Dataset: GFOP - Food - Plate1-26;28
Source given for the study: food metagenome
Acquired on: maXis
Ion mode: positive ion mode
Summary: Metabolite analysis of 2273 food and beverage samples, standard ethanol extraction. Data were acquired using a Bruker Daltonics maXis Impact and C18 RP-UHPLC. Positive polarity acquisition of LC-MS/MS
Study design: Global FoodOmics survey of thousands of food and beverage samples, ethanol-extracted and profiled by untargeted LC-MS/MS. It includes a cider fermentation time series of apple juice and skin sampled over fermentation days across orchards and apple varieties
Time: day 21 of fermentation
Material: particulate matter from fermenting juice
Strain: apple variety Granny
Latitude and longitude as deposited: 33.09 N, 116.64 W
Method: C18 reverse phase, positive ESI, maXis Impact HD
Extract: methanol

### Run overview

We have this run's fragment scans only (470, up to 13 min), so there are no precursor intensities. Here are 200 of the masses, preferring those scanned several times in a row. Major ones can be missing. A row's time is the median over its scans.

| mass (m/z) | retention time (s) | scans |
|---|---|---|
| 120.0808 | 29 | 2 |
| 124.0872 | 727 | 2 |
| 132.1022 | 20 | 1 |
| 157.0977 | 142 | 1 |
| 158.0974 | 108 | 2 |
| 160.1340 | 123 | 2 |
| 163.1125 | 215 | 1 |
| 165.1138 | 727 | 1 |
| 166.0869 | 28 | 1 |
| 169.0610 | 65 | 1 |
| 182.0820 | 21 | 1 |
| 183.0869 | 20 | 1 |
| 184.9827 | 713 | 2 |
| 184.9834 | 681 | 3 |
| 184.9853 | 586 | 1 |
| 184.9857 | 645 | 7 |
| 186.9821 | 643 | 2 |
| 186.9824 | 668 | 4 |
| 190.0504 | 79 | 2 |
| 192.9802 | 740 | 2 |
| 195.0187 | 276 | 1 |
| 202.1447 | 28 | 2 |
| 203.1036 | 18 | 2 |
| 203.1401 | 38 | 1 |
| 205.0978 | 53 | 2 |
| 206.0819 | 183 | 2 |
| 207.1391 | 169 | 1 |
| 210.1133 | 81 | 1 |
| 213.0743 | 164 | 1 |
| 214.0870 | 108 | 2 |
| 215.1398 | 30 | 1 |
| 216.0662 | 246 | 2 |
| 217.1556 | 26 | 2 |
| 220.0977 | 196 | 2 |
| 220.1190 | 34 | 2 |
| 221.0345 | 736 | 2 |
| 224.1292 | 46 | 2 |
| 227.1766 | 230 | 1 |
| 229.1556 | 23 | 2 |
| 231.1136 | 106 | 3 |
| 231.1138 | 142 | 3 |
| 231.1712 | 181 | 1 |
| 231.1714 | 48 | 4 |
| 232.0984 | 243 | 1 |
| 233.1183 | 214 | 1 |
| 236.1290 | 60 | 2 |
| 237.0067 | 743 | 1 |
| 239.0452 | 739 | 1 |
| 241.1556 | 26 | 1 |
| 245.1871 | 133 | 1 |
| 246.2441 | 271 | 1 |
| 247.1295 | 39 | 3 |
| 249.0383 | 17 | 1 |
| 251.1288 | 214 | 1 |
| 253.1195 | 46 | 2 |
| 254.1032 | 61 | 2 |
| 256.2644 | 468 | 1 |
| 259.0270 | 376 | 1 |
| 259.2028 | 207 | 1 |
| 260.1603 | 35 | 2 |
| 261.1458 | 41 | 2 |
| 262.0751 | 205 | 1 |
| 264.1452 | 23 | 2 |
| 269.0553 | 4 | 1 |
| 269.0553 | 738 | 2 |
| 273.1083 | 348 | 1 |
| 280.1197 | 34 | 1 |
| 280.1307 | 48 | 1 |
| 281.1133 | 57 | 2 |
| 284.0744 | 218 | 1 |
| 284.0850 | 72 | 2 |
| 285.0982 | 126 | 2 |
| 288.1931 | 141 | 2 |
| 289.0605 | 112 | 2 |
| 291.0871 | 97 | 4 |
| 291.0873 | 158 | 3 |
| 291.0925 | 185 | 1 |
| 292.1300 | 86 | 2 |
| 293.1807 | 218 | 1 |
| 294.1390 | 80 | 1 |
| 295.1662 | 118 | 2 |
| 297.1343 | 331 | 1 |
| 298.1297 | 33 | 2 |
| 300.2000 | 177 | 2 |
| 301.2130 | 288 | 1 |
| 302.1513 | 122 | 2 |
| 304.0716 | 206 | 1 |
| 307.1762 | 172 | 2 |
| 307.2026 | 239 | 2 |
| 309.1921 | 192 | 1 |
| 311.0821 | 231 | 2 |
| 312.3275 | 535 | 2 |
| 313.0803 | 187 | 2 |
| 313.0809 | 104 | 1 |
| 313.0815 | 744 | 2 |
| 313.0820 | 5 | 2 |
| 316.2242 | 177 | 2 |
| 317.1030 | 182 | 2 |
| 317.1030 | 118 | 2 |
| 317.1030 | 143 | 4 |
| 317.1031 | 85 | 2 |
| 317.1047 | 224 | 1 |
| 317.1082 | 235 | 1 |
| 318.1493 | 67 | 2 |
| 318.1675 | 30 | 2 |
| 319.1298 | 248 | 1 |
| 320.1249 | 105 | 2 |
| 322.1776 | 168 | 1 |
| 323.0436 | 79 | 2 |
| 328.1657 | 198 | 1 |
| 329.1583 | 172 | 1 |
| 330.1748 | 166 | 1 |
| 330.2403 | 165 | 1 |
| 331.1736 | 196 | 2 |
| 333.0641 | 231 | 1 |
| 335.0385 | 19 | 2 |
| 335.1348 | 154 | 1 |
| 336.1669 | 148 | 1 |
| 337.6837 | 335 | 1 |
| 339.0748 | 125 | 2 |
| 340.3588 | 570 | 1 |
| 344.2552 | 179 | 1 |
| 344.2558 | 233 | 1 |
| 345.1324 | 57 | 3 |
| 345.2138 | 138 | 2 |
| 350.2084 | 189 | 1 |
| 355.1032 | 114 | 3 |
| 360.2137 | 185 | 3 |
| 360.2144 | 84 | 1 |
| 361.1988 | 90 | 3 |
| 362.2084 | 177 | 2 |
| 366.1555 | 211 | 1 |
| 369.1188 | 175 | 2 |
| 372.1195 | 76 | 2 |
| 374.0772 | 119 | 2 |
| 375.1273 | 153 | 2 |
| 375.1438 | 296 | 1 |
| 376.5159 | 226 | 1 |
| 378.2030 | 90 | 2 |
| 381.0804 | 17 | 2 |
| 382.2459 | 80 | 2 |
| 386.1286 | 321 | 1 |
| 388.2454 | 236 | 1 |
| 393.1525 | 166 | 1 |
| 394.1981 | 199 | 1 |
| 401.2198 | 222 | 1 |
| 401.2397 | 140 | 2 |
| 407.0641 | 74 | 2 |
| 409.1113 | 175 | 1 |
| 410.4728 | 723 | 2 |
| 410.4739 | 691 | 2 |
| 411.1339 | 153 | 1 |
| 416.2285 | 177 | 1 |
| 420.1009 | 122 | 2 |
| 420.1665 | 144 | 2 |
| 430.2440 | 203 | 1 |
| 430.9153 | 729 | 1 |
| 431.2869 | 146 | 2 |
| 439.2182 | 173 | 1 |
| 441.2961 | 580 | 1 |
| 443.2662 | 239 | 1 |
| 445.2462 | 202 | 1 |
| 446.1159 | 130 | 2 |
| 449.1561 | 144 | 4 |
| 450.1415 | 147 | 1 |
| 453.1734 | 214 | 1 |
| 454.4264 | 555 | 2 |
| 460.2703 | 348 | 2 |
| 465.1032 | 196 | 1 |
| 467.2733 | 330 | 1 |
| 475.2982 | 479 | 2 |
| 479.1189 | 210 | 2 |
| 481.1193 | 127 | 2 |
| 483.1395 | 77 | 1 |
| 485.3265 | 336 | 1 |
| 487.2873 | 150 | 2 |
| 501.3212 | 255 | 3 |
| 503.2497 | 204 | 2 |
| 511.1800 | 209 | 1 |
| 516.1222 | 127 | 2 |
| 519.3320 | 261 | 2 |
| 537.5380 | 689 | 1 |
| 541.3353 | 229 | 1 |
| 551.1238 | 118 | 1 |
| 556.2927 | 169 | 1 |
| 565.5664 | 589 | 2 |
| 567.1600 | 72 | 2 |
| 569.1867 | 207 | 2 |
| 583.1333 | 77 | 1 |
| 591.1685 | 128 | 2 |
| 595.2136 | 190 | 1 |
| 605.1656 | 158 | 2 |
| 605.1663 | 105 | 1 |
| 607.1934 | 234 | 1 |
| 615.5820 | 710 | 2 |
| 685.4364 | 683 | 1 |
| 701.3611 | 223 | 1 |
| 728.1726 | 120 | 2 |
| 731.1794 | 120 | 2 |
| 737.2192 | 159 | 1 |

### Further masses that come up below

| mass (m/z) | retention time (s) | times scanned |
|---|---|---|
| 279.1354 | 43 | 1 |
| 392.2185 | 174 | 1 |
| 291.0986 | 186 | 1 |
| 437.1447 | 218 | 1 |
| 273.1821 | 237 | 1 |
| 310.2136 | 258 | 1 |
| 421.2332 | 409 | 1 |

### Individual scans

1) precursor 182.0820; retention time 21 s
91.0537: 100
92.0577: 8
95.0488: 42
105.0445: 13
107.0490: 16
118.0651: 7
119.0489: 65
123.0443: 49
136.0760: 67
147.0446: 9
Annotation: C9H11NO3, seen as [M+H]+. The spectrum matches Tyrosine, NC(Cc1ccc(O)cc1)C(=O)O (MSI level 2). Class: Organic acids and derivatives / Carboxylic acids and derivatives.
Annotated peaks: m/z 147.0446 C9H7O2+ (loss of H2O + NH3) | m/z 136.0760 C8H10NO+ tyrosine immonium | m/z 123.0443 C7H7O2+ (loss of C2H5NO) | m/z 119.0489 C8H7O+ (loss of CH5NO2) | m/z 118.0651 C8H8N+ (loss of CH2O2 + H2O) | m/z 107.0490 C7H7O+ hydroxybenzyl | m/z 95.0488 C6H7O+ from *c1ccc(O)cc1 | m/z 91.0537 C7H7+ benzyl/tropylium

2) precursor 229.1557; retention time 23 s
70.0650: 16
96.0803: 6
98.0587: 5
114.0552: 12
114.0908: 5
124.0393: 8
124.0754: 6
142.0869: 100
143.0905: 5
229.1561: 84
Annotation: [M]+ of C11H21N2O3; best candidate, uncertain: Tmap, CC(C(=O)N1CCCC1C(=O)[O-])[N+](C)(C)C. Confidence 0.66.
Annotated peaks: m/z 229.1561 C11H21N2O3+ precursor | m/z 142.0869 C7H12NO2+ (loss of C4H9NO) | m/z 124.0754 C7H10NO+ | m/z 124.0393 C6H6NO2+ | m/z 114.0908 C6H12NO+ | m/z 114.0552 C5H8NO2+ | m/z 96.0803 C6H10N+ | m/z 70.0650 C4H8N+
Ranked candidates: Tmap, CC(C(=O)N1CCCC1C(=O)[O-])[N+](C)(C)C as [M]+ (0.66) | C[N+](C)(C)CCC(=O)N1CCCC1C(=O)O as [M]+ (in silico) (0.03) | other (0.31)

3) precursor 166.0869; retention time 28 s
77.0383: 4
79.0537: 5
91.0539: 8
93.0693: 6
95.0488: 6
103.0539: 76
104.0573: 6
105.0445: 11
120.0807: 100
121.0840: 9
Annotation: Neutral formula C9H11NO2 ([M+H]+); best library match Phenylalanine, SMILES NC(Cc1ccccc1)C(=O)O. (Carboxylic acids and derivatives).
Annotated peaks: m/z 120.0807 C8H10N+ phenylalanine immonium | m/z 103.0539 C8H7+ (loss of CH5NO2) | m/z 95.0488 C6H7O+ (loss of C3H5NO) | m/z 93.0693 C7H9+ from *Cc1ccccc1 | m/z 91.0539 C7H7+ benzyl/tropylium | m/z 79.0537 C6H7+ from *c1ccccc1

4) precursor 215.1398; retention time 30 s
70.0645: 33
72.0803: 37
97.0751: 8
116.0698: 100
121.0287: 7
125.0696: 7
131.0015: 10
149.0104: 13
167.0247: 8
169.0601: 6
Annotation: Likely Valylproline, CC(C)C(N)C(=O)N1CCCC1C(=O)O or a close isomer (C10H18N2O3, [M+H]+). Confidence 0.71. Class: Carboxylic acids and derivatives. This scan alone may not settle the call.
Annotated peaks: m/z 116.0698 C5H10NO2+ (loss of C5H9NO) | m/z 72.0803 C4H10N+ | m/z 70.0645 C4H8N+

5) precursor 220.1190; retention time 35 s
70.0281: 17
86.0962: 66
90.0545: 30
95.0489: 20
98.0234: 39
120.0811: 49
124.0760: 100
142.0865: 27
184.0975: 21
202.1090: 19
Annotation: [M+H]+ of C9H17NO5; best candidate, uncertain: pantothenic acid, CC(C)(CO)C(O)C(=O)NCCC(=O)O. Confidence 0.64.
Annotated peaks: m/z 184.0975 C9H14NO3+ (loss of 2 H2O) | m/z 142.0865 C7H12NO2+ (loss of C2H6O3) | m/z 124.0760 C7H10NO+ | m/z 120.0811 C8H10N+ | m/z 98.0234 C4H4NO2+ | m/z 95.0489 C6H7O+ | m/z 90.0545 C3H8NO2+ | m/z 86.0962 C5H12N+ | m/z 70.0281 C3H4NO+
Ranked candidates for C9H17NO5 [M+H]+: pantothenic acid, CC(C)(CO)C(O)C(=O)NCCC(=O)O (0.64) | 3-[(3,5-dihydroxy-3-methylpentanoyl)amino]propanoic acid, CC(O)(CCO)CC(=O)NCCC(=O)O (0.08) | 3-[(2,4-dihydroxy-4-methylpentanoyl)amino]propanoic acid, CC(C)(O)CC(O)C(=O)NCCC(=O)O (0.04) | 3-[(2,5-dihydroxy-4-methylpentanoyl)amino]propanoic acid, CC(CO)CC(O)C(=O)NCCC(=O)O (0.04) | other (0.20)

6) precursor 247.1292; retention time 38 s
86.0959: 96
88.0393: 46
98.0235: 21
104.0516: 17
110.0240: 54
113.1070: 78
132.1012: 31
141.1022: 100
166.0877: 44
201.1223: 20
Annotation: Level 3: C10H18N2O5 | [M+H]+ | aspartylleucine or isomer | CC(C)CC(NC(=O)C(N)CC(=O)O)C(=O)O. Belongs to Organic acids and derivatives > Carboxylic acids and derivatives.
Annotated peaks: m/z 141.1022 C7H13N2O+ | m/z 132.1012 C6H14NO2+ | m/z 113.1070 C6H13N2+ | m/z 110.0240 C5H4NO2+ | m/z 98.0235 C4H4NO2+ | m/z 88.0393 C3H6NO2+ | m/z 86.0959 C5H12N+

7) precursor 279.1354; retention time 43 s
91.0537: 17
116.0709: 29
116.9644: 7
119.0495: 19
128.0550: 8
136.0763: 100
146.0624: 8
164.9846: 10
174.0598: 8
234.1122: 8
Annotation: [M+H]+ of C14H18N2O4. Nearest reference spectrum tyrosyl-proline, NC(Cc1ccc(O)cc1)C(=O)N1CCCC1C(=O)O; the fit is partial, so an isomer is as likely. (Organic acids and derivatives / Carboxylic acids and derivatives).
Annotated peaks: m/z 234.1122 C13H16NO3+ (loss of CH3NO) | m/z 136.0763 C8H10NO+ | m/z 119.0495 C8H7O+ | m/z 116.0709 C5H10NO2+ | m/z 91.0537 C7H7+

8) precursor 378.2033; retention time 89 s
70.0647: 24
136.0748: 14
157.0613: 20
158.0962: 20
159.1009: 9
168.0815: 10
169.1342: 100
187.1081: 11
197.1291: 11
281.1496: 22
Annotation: Tentatively Pro-Val-Tyr, CC(C)C(NC(=O)C1CCCN1)C(=O)NC(Cc1ccc(O)cc1)C(=O)O or a related isomer (C19H27N3O5, [M+H]+). Confidence 0.61.
Annotated peaks: m/z 281.1496 C14H21N2O4+ (loss of C5H7NO) | m/z 197.1291 C10H17N2O2+ | m/z 187.1081 C8H15N2O3+ | m/z 169.1342 C9H17N2O+ | m/z 168.0815 C12H10N+ | m/z 158.0962 C11H12N+ | m/z 157.0613 C6H9N2O3+ | m/z 70.0647 C4H8N+

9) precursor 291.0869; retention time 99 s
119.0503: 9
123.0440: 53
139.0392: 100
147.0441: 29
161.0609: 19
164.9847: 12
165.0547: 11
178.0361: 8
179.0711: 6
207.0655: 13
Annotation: [M+H]+, C15H14O6, Oc1cc(O)c2c(c1)OC(c1ccc(O)c(O)c1)C(O)C2, epicatechin [level 2] The isomer 3`,4,4`,5,7-Pentahydroxyflavan (Oc1cc(O)c2c(c1)OC(c1ccc(O)c(O)c1)CC2O) fits about as well. (Flavonoids).
Annotated peaks: m/z 207.0655 C11H11O4+ (loss of C4H4O2) | m/z 179.0711 C10H11O3+ | m/z 165.0547 C9H9O3+ | m/z 161.0609 C10H9O2+ | m/z 147.0441 C9H7O2+ | m/z 139.0392 C7H7O3+ | m/z 123.0440 C7H7O2+

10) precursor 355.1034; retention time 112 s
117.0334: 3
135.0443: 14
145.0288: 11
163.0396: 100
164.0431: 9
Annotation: Level 2: Chlorogenic Acid | C16H18O9 | [M+H]+ | O=C(C=Cc1ccc(O)c(O)c1)OC1CC(O)(C(=O)O)CC(O)C1O Alternative with the same formula: Cryptochlorogenic acid (O=C(C=Cc1ccc(O)c(O)c1)OC1C(O)CC(O)(C(=O)O)CC1O). Class: Organic oxygen compounds > Organooxygen compounds.
Annotated peaks: m/z 163.0396 C9H7O3+ | m/z 145.0288 C9H5O2+ | m/z 135.0443 C8H7O2+ | m/z 117.0334 C8H5O+

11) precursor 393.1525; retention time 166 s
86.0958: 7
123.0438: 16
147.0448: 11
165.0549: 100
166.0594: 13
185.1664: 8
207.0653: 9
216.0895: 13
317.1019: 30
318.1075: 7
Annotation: [M+H]+ of C16H20N6O6; best candidate, uncertain: COC(=O)NC(C(=O)OC)C(O)Cc1c(C)nc2n(C)c3nc[nH]c3c(=O)n12. This scan alone may not settle the call. Confidence 0.59.
Annotated peaks: m/z 317.1019 C15H15N3O5+• | m/z 216.0895 C12H12N2O2+• | m/z 207.0653 C11H11O4+ | m/z 165.0549 C9H9O3+ | m/z 147.0448 C9H7O2+ | m/z 123.0438 C7H7O2+ | m/z 86.0958 C5H12N+
Ranked candidates for C16H20N6O6 [M+H]+: COC(=O)NC(C(=O)OC)C(O)Cc1c(C)nc2n(C)c3nc[nH]c3c(=O)n12 (0.59) | other (0.41)

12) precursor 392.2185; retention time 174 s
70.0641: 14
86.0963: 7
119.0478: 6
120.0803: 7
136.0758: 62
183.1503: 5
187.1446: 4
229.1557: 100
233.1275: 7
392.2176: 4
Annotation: Tentatively Tyr-Pro-Ile, CCC(C)C(NC(=O)C1CCCN1C(=O)C(N)Cc1ccc(O)cc1)C(=O)O or a related isomer (C20H29N3O5, [M+H]+). Confidence 0.52.
Annotated peaks: m/z 392.2176 C20H30N3O5+ precursor | m/z 233.1275 C13H17N2O2+ | m/z 229.1557 C11H21N2O3+ | m/z 187.1446 C9H19N2O2+ | m/z 183.1503 C10H19N2O+ | m/z 136.0758 C8H10NO+ | m/z 120.0803 C8H10N+ | m/z 86.0963 C5H12N+
Ranked candidates for C20H29N3O5 [M+H]+: Tyr-Pro-Ile, CCC(C)C(NC(=O)C1CCCN1C(=O)C(N)Cc1ccc(O)cc1)C(=O)O (0.11) | other (0.89)

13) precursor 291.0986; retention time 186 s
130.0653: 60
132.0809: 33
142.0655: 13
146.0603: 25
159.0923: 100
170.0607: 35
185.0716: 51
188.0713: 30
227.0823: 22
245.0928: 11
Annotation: [M+H]+ of C14H14N2O5; best candidate, uncertain: Malonyltryptophan, O=C(O)CC(=O)NC(Cc1c[nH]c2ccccc12)C(=O)O. Confidence 0.66. Class: Carboxylic acids and derivatives.
Annotated peaks: m/z 245.0928 C13H13N2O3+ (loss of CH2O2) | m/z 227.0823 C13H11N2O2+ (loss of CH2O2 + H2O) | m/z 188.0713 C11H10NO2+ | m/z 185.0716 C11H9N2O+ | m/z 170.0607 C11H8NO+ | m/z 159.0923 C10H11N2+ | m/z 146.0603 C9H8NO+ | m/z 142.0655 C10H8N+ | m/z 132.0809 C9H10N+ | m/z 130.0653 C9H8N+
Ranked candidates for C14H14N2O5 [M+H]+: Malonyltryptophan, O=C(O)CC(=O)NC(Cc1c[nH]c2ccccc12)C(=O)O (0.66) | other (0.34)

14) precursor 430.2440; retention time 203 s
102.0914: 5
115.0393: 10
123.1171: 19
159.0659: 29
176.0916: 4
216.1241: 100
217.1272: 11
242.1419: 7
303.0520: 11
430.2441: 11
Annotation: Likely COC(=O)CCC(=O)OCCN1C(C)(C)CC(OC(=O)CCC(=O)OC)CC1(C)C (C21H35NO8, [M+H]+). Confidence 0.78. Class: Carboxylic acids and derivatives.
Annotated peaks: m/z 430.2441 C21H36NO8+ precursor | m/z 216.1241 C10H18NO4+ | m/z 159.0659 C7H11O4+ from *CCOC(=O)CCC(=O)OC | m/z 123.1171 C9H15+ | m/z 115.0393 C5H7O3+ from *C(=O)CCC(=O)OC | m/z 102.0914 C5H12NO+
Ranked candidates for C21H35NO8 [M+H]+: COC(=O)CCC(=O)OCCN1C(C)(C)CC(OC(=O)CCC(=O)OC)CC1(C)C (0.78) | other (0.22)

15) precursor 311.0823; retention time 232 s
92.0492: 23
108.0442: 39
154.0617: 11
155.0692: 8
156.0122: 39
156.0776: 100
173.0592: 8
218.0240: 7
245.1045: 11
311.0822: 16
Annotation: Likely Sulfadimethoxine, COc1cc(NS(=O)(=O)c2ccc(N)cc2)nc(OC)n1 (C12H14N4O4S, [M+H]+). Confidence 0.79. Class: Benzene and substituted derivatives.
Annotated peaks: m/z 311.0822 C12H15N4O4S+ precursor | m/z 245.1045 C12H13N4O2+ (loss of H2O2S) | m/z 218.0240 C6H8N3O4S+ from *S(=O)(=O)Nc1cc(OC)nc(OC)n1 | m/z 156.0776 C6H10N3O2+ from *Nc1cc(OC)nc(OC)n1 | m/z 156.0122 C6H6NO2S+ from *S(=O)(=O)c1ccc(N)cc1 | m/z 154.0617 C6H8N3O2+ from *Nc1cc(OC)nc(OC)n1 | m/z 108.0442 C6H6NO+ | m/z 92.0492 C6H6N+ from *c1ccc(N)cc1
Ranked candidates for C12H14N4O4S [M+H]+: Sulfadimethoxine, COc1cc(NS(=O)(=O)c2ccc(N)cc2)nc(OC)n1 (0.79) | sulphamoprine, COc1cc(OC)nc(NS(=O)(=O)c2ccc(N)cc2)n1 (0.09) | Sulfadoxine, COc1ncnc(NS(=O)(=O)c2ccc(N)cc2)c1OC (0.05) | other (0.07)

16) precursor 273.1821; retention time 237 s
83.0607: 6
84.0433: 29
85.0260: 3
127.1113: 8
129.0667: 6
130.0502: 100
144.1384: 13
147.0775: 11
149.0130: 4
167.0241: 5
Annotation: [M+H]+ of C13H24N2O4; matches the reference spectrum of CCCCCCCC(=O)NC(CCC(N)=O)C(=O)O.
Annotated peaks: m/z 147.0775 C5H11N2O3+ from *NC(CCC(N)=O)C(=O)O | m/z 144.1384 C8H18NO+ from *NC(=O)CCCCCCC | m/z 130.0502 C5H8NO3+ from *C(CCC(N)=O)C(=O)O | m/z 129.0667 C5H9N2O2+ | m/z 127.1113 C8H15O+ from *C(=O)CCCCCCC | m/z 83.0607 C4H7N2+

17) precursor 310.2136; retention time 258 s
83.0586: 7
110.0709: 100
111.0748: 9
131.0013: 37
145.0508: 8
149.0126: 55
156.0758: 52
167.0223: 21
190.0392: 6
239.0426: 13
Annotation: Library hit: C10:0 N-Acyl Histidine; C16H27N3O3; [M+H]+; C(=O)(O)C(Cc1c[nH]cn1)NC(=O)CCCCCCCCC.
Annotated peaks: m/z 110.0709 C5H8N3+ histidine immonium

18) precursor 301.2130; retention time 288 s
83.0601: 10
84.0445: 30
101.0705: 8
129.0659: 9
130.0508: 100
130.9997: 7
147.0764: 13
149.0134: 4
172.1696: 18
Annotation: [M+H]+, C15H28N2O4, CCCCCCCCCC(=O)NC(CCC(N)=O)C(=O)O, Gln-C10:0 [level 2].
Annotated peaks: m/z 172.1696 C10H22NO+ from *NC(=O)CCCCCCCCC | m/z 147.0764 C5H11N2O3+ from *NC(CCC(N)=O)C(=O)O | m/z 130.0508 C5H8NO3+ from *C(CCC(N)=O)C(=O)O | m/z 129.0659 C5H9N2O2+ | m/z 101.0705 C4H9N2O+ | m/z 84.0445 C4H6NO+ | m/z 83.0601 C4H7N2+

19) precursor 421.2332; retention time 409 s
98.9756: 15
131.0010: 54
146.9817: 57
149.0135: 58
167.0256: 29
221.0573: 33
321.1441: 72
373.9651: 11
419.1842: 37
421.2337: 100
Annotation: C18H39O7P, seen as [M+Na]+; assigned to Tri(butoxyethyl)phosphate, CCCCOCCOP(=O)(OCCOCCCC)OCCOCCCC. Confidence 0.90. Class: Organic phosphoric acids and derivatives.
Annotated peaks: m/z 421.2337 C18H39NaO7P+ precursor | m/z 321.1441 C12H27NaO6P+ | m/z 146.9817 C2H5NaO4P+
Ranked candidates for C18H39O7P [M+Na]+: Tri(butoxyethyl)phosphate, CCCCOCCOP(=O)(OCCOCCCC)OCCOCCCC (0.90) | other (0.10)

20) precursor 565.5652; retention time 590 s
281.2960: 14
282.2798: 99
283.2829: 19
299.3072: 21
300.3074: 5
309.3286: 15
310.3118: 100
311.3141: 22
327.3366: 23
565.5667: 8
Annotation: Likely N-[2-(hexadecanoylamino)ethyl]octadecanamide, CCCCCCCCCCCCCCCCCC(=O)NCCNC(=O)CCCCCCCCCCCCCCC or a close isomer (C36H72N2O2, [M+H]+). Confidence 0.73. Class: Fatty Acyls.
Annotated peaks: m/z 565.5667 C36H73N2O2+ precursor | m/z 327.3366 C20H43N2O+ | m/z 310.3118 C20H40NO+ | m/z 299.3072 C18H39N2O+ | m/z 282.2798 C18H36NO+ | m/z 281.2960 C18H37N2+

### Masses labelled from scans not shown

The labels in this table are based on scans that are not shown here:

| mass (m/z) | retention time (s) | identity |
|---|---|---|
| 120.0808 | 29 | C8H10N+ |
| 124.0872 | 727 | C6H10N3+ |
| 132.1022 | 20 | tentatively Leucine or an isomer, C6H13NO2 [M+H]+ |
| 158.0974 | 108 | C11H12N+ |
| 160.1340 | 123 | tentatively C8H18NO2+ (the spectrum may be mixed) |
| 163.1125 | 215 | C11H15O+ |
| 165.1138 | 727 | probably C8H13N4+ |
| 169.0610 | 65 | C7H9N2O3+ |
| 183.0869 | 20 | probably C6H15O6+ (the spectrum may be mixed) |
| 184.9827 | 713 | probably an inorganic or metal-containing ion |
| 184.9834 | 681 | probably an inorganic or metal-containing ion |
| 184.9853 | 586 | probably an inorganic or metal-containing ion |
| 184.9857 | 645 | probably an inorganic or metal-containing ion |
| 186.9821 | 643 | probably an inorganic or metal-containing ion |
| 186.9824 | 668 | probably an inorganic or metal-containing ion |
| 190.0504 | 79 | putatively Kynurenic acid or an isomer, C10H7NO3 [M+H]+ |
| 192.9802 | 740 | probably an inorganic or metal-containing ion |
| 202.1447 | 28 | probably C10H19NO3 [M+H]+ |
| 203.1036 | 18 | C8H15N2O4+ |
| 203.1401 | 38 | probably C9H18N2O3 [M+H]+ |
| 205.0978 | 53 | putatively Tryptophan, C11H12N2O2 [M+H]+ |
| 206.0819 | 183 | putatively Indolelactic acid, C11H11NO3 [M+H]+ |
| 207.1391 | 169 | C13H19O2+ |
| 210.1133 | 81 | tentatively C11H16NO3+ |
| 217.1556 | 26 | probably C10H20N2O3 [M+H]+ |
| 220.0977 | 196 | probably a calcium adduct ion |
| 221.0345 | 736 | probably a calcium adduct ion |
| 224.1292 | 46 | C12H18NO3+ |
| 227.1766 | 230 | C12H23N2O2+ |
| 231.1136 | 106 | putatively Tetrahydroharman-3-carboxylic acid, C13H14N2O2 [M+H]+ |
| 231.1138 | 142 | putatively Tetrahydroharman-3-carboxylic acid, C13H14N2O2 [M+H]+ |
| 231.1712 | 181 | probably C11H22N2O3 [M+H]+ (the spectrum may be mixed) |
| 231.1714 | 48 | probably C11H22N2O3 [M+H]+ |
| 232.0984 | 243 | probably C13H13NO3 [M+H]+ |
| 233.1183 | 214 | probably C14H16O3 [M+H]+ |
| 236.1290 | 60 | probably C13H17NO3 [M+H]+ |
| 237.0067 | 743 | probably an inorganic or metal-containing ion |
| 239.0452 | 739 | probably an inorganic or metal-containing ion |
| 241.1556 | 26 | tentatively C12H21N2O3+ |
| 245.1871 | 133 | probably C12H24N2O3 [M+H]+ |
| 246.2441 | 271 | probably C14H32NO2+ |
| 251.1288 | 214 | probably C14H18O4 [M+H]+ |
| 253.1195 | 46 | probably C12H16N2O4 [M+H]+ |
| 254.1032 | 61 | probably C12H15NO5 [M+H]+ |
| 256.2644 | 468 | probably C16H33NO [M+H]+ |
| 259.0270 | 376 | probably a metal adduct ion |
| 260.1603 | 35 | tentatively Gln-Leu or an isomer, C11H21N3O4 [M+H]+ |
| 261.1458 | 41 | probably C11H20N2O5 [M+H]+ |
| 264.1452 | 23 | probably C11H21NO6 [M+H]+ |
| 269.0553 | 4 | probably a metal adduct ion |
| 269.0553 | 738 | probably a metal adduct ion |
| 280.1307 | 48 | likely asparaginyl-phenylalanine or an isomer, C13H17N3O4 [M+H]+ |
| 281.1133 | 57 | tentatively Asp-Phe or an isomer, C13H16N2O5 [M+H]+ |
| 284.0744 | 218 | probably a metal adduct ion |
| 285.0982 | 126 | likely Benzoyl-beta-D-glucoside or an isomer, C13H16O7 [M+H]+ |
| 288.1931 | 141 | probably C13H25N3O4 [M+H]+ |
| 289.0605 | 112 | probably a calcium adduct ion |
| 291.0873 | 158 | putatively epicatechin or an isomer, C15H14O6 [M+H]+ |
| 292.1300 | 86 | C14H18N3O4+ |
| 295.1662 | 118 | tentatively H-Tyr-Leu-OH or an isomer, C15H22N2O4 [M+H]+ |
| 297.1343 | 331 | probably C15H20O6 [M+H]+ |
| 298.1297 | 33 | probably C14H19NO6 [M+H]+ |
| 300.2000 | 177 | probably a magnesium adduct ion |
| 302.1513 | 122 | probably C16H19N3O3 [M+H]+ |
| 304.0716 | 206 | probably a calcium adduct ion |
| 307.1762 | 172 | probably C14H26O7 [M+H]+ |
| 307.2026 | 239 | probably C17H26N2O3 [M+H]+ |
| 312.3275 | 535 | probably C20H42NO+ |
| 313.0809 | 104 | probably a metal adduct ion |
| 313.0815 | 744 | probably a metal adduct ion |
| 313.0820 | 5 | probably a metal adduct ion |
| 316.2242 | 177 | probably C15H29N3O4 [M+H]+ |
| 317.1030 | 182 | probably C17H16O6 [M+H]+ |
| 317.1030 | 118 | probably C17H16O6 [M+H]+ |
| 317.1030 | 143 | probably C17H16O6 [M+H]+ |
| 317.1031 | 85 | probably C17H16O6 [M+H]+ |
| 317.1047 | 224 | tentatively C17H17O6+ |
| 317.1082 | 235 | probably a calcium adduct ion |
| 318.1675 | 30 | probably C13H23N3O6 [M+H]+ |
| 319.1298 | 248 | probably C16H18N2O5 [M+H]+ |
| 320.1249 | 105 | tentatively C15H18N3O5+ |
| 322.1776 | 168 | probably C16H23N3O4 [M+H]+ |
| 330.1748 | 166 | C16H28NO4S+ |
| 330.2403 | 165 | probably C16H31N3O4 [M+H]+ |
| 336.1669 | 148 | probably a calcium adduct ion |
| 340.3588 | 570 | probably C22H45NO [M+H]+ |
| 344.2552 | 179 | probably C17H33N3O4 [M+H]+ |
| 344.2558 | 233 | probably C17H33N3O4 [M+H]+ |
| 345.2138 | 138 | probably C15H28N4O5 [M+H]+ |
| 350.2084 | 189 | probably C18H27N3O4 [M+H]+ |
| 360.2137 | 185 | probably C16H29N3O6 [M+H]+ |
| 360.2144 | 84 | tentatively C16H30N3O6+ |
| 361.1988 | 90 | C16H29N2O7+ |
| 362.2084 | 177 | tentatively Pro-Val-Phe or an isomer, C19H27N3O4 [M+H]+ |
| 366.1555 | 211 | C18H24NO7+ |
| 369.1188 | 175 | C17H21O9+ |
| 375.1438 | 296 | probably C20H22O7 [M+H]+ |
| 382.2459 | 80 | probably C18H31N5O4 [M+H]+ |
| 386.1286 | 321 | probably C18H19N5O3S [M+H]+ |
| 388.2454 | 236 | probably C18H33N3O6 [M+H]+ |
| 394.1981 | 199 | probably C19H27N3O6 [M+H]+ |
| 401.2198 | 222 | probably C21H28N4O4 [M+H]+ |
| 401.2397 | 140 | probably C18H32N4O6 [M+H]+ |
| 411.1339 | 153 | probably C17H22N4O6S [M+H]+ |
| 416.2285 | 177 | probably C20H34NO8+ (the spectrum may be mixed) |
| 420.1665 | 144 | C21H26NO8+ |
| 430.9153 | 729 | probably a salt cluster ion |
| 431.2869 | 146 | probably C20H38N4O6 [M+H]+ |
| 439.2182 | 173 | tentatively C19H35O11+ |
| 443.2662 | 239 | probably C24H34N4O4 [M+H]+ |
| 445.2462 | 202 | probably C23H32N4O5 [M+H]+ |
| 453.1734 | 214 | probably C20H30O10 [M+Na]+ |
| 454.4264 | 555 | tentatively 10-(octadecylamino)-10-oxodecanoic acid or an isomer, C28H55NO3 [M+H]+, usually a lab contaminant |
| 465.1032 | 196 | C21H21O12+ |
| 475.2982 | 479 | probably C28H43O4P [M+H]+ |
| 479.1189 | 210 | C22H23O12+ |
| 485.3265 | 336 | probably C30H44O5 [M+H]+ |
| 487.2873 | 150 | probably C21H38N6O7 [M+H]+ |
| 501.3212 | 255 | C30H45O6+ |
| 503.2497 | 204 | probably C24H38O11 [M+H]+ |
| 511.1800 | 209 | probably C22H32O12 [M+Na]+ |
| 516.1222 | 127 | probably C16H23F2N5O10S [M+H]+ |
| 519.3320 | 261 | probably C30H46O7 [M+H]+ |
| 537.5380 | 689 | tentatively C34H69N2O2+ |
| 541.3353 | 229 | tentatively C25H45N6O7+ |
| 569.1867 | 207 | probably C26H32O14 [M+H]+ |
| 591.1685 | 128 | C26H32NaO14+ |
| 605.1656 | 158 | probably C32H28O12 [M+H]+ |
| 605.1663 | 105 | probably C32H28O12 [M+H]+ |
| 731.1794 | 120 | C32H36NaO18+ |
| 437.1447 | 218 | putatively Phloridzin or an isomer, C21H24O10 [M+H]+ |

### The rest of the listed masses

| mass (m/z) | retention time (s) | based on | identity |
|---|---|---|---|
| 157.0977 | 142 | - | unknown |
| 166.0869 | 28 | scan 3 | putatively Phenylalanine, C9H11NO2 [M+H]+ |
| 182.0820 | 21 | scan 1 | putatively Tyrosine, C9H11NO3 [M+H]+ |
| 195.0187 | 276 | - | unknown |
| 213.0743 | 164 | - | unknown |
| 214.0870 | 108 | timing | probably [M+H-NH3]+ of the molecule that gives 231.1136 (putatively Tetrahydroharman-3-carboxylic acid) |
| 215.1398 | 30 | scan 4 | likely Valylproline or an isomer, C10H18N2O3 [M+H]+ |
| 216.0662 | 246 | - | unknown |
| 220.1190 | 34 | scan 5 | tentatively pantothenic acid, C9H17NO5 [M+H]+ |
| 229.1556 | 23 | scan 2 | tentatively Tmap, C11H21N2O3 [M]+ |
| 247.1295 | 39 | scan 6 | tentatively aspartylleucine or an isomer, C10H18N2O5 [M+H]+ |
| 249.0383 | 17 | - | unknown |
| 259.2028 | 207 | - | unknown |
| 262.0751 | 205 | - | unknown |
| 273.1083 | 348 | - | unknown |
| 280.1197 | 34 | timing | probably [M+H-H2O]+ of the molecule that gives 298.1297 (C14H19NO6) |
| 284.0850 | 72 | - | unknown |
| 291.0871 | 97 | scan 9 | putatively epicatechin or an isomer, C15H14O6 [M+H]+ |
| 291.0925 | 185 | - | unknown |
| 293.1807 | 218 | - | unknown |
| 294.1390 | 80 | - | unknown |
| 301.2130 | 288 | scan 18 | putatively Gln-C10:0, C15H28N2O4 [M+H]+ |
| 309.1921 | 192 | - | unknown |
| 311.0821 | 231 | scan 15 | likely Sulfadimethoxine, C12H14N4O4S [M+H]+, often an added standard |
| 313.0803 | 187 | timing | probably [M+Na]+ of the molecule that gives 291.0986 (tentatively Malonyltryptophan) |
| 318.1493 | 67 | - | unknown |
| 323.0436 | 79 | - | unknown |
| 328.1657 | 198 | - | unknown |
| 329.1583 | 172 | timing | probably [M+Na]+ of the molecule that gives 307.1762 (C14H26O7) |
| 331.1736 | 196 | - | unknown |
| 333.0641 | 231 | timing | probably [M+Na]+ of the molecule that gives 311.0821 (likely Sulfadimethoxine), often an added standard |
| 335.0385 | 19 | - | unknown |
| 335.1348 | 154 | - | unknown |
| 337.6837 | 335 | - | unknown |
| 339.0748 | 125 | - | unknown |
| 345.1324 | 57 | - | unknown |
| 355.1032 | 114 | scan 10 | putatively Chlorogenic Acid or an isomer, C16H18O9 [M+H]+ |
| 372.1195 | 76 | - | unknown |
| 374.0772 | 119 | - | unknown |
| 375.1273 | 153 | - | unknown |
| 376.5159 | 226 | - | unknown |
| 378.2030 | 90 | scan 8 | tentatively Pro-Val-Tyr or an isomer, C19H27N3O5 [M+H]+ |
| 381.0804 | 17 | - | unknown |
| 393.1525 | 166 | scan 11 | tentatively COC(=O)NC(C(=O)OC)C(O)Cc1c(C)nc2n(C)c3nc[nH]c3c(=O)n12, C16H20N6O6 [M+H]+ |
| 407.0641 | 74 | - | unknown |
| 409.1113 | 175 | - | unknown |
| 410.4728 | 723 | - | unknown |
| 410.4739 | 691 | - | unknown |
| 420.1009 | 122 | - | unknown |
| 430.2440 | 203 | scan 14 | likely COC(=O)CCC(=O)OCCN1C(C)(C)CC(OC(=O)CCC(=O)OC)CC1(C)C, C21H35NO8 [M+H]+, usually a lab contaminant |
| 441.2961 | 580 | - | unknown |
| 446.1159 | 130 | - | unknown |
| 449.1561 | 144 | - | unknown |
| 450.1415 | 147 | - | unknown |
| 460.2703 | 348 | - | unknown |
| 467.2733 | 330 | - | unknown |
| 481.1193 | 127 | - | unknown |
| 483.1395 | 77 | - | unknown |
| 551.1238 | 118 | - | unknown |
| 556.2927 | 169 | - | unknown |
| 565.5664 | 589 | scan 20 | likely N-[2-(hexadecanoylamino)ethyl]octadecanamide or an isomer, C36H72N2O2 [M+H]+, usually a lab contaminant |
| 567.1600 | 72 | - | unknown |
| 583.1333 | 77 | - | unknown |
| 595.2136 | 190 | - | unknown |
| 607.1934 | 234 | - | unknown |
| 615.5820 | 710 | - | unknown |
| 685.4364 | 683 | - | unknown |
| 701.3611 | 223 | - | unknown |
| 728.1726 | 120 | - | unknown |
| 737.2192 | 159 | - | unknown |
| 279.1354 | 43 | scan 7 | tentatively tyrosyl-proline or an isomer, C14H18N2O4 [M+H]+ |
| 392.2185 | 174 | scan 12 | tentatively Tyr-Pro-Ile or an isomer, C20H29N3O5 [M+H]+ |
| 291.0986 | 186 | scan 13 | tentatively Malonyltryptophan, C14H14N2O5 [M+H]+ |
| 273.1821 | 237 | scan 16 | putatively CCCCCCCC(=O)NC(CCC(N)=O)C(=O)O, C13H24N2O4 [M+H]+ |
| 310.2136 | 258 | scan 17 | putatively C10:0 N-Acyl Histidine, C16H27N3O3 [M+H]+ |
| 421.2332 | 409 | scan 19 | Tri(butoxyethyl)phosphate, C18H39O7P [M+Na]+, usually a lab contaminant |

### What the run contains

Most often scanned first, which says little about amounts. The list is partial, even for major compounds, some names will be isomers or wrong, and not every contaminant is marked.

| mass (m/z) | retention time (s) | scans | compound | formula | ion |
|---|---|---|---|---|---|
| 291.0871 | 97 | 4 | putatively epicatechin or an isomer | C15H14O6 | [M+H]+ |
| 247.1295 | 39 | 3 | tentatively aspartylleucine or an isomer | C10H18N2O5 | [M+H]+ |
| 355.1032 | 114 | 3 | putatively Chlorogenic Acid or an isomer | C16H18O9 | [M+H]+ |
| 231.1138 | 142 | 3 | putatively Tetrahydroharman-3-carboxylic acid | C13H14N2O2 | [M+H]+ |
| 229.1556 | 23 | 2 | tentatively Tmap | C11H21N2O3 | [M]+ |
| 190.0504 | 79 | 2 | putatively Kynurenic acid or an isomer | C10H7NO3 | [M+H]+ |
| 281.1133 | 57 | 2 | tentatively Asp-Phe or an isomer | C13H16N2O5 | [M+H]+ |
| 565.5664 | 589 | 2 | likely N-[2-(hexadecanoylamino)ethyl]octadecanamide or an isomer, usually a lab contaminant | C36H72N2O2 | [M+H]+ |
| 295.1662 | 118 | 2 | tentatively H-Tyr-Leu-OH or an isomer | C15H22N2O4 | [M+H]+ |
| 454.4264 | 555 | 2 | tentatively 10-(octadecylamino)-10-oxodecanoic acid or an isomer, usually a lab contaminant | C28H55NO3 | [M+H]+ |
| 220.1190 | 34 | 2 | tentatively pantothenic acid | C9H17NO5 | [M+H]+ |
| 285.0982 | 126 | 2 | likely Benzoyl-beta-D-glucoside or an isomer | C13H16O7 | [M+H]+ |
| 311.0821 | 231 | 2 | likely Sulfadimethoxine, often an added standard | C12H14N4O4S | [M+H]+ |
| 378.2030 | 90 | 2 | tentatively Pro-Val-Tyr or an isomer | C19H27N3O5 | [M+H]+ |
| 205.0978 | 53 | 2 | putatively Tryptophan | C11H12N2O2 | [M+H]+ |
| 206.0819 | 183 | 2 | putatively Indolelactic acid | C11H11NO3 | [M+H]+ |
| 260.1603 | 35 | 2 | tentatively Gln-Leu or an isomer | C11H21N3O4 | [M+H]+ |
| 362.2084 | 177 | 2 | tentatively Pro-Val-Phe or an isomer | C19H27N3O4 | [M+H]+ |
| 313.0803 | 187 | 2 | tentatively Malonyltryptophan | C14H14N2O5 | probably [M+Na]+ |
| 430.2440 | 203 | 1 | likely COC(=O)CCC(=O)OCCN1C(C)(C)CC(OC(=O)CCC(=O)OC)CC1(C)C, usually a lab contaminant | C21H35NO8 | [M+H]+ |
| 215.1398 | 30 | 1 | likely Valylproline or an isomer | C10H18N2O3 | [M+H]+ |
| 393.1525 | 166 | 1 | tentatively COC(=O)NC(C(=O)OC)C(O)Cc1c(C)nc2n(C)c3nc[nH]c3c(=O)n12 | C16H20N6O6 | [M+H]+ |
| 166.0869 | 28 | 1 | putatively Phenylalanine | C9H11NO2 | [M+H]+ |
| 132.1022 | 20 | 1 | tentatively Leucine or an isomer | C6H13NO2 | [M+H]+ |
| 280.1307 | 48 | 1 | likely asparaginyl-phenylalanine or an isomer | C13H17N3O4 | [M+H]+ |
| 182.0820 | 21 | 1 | putatively Tyrosine | C9H11NO3 | [M+H]+ |
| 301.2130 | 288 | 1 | putatively Gln-C10:0 | C15H28N2O4 | [M+H]+ |
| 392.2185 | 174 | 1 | tentatively Tyr-Pro-Ile or an isomer | C20H29N3O5 | [M+H]+ |
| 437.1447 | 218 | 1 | putatively Phloridzin or an isomer | C21H24O10 | [M+H]+ |
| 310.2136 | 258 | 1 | putatively C10:0 N-Acyl Histidine | C16H27N3O3 | [M+H]+ |
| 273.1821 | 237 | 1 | putatively CCCCCCCC(=O)NC(CCC(N)=O)C(=O)O | C13H24N2O4 | [M+H]+ |
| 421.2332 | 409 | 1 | Tri(butoxyethyl)phosphate, usually a lab contaminant | C18H39O7P | [M+Na]+ |
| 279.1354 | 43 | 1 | tentatively tyrosyl-proline or an isomer | C14H18N2O4 | [M+H]+ |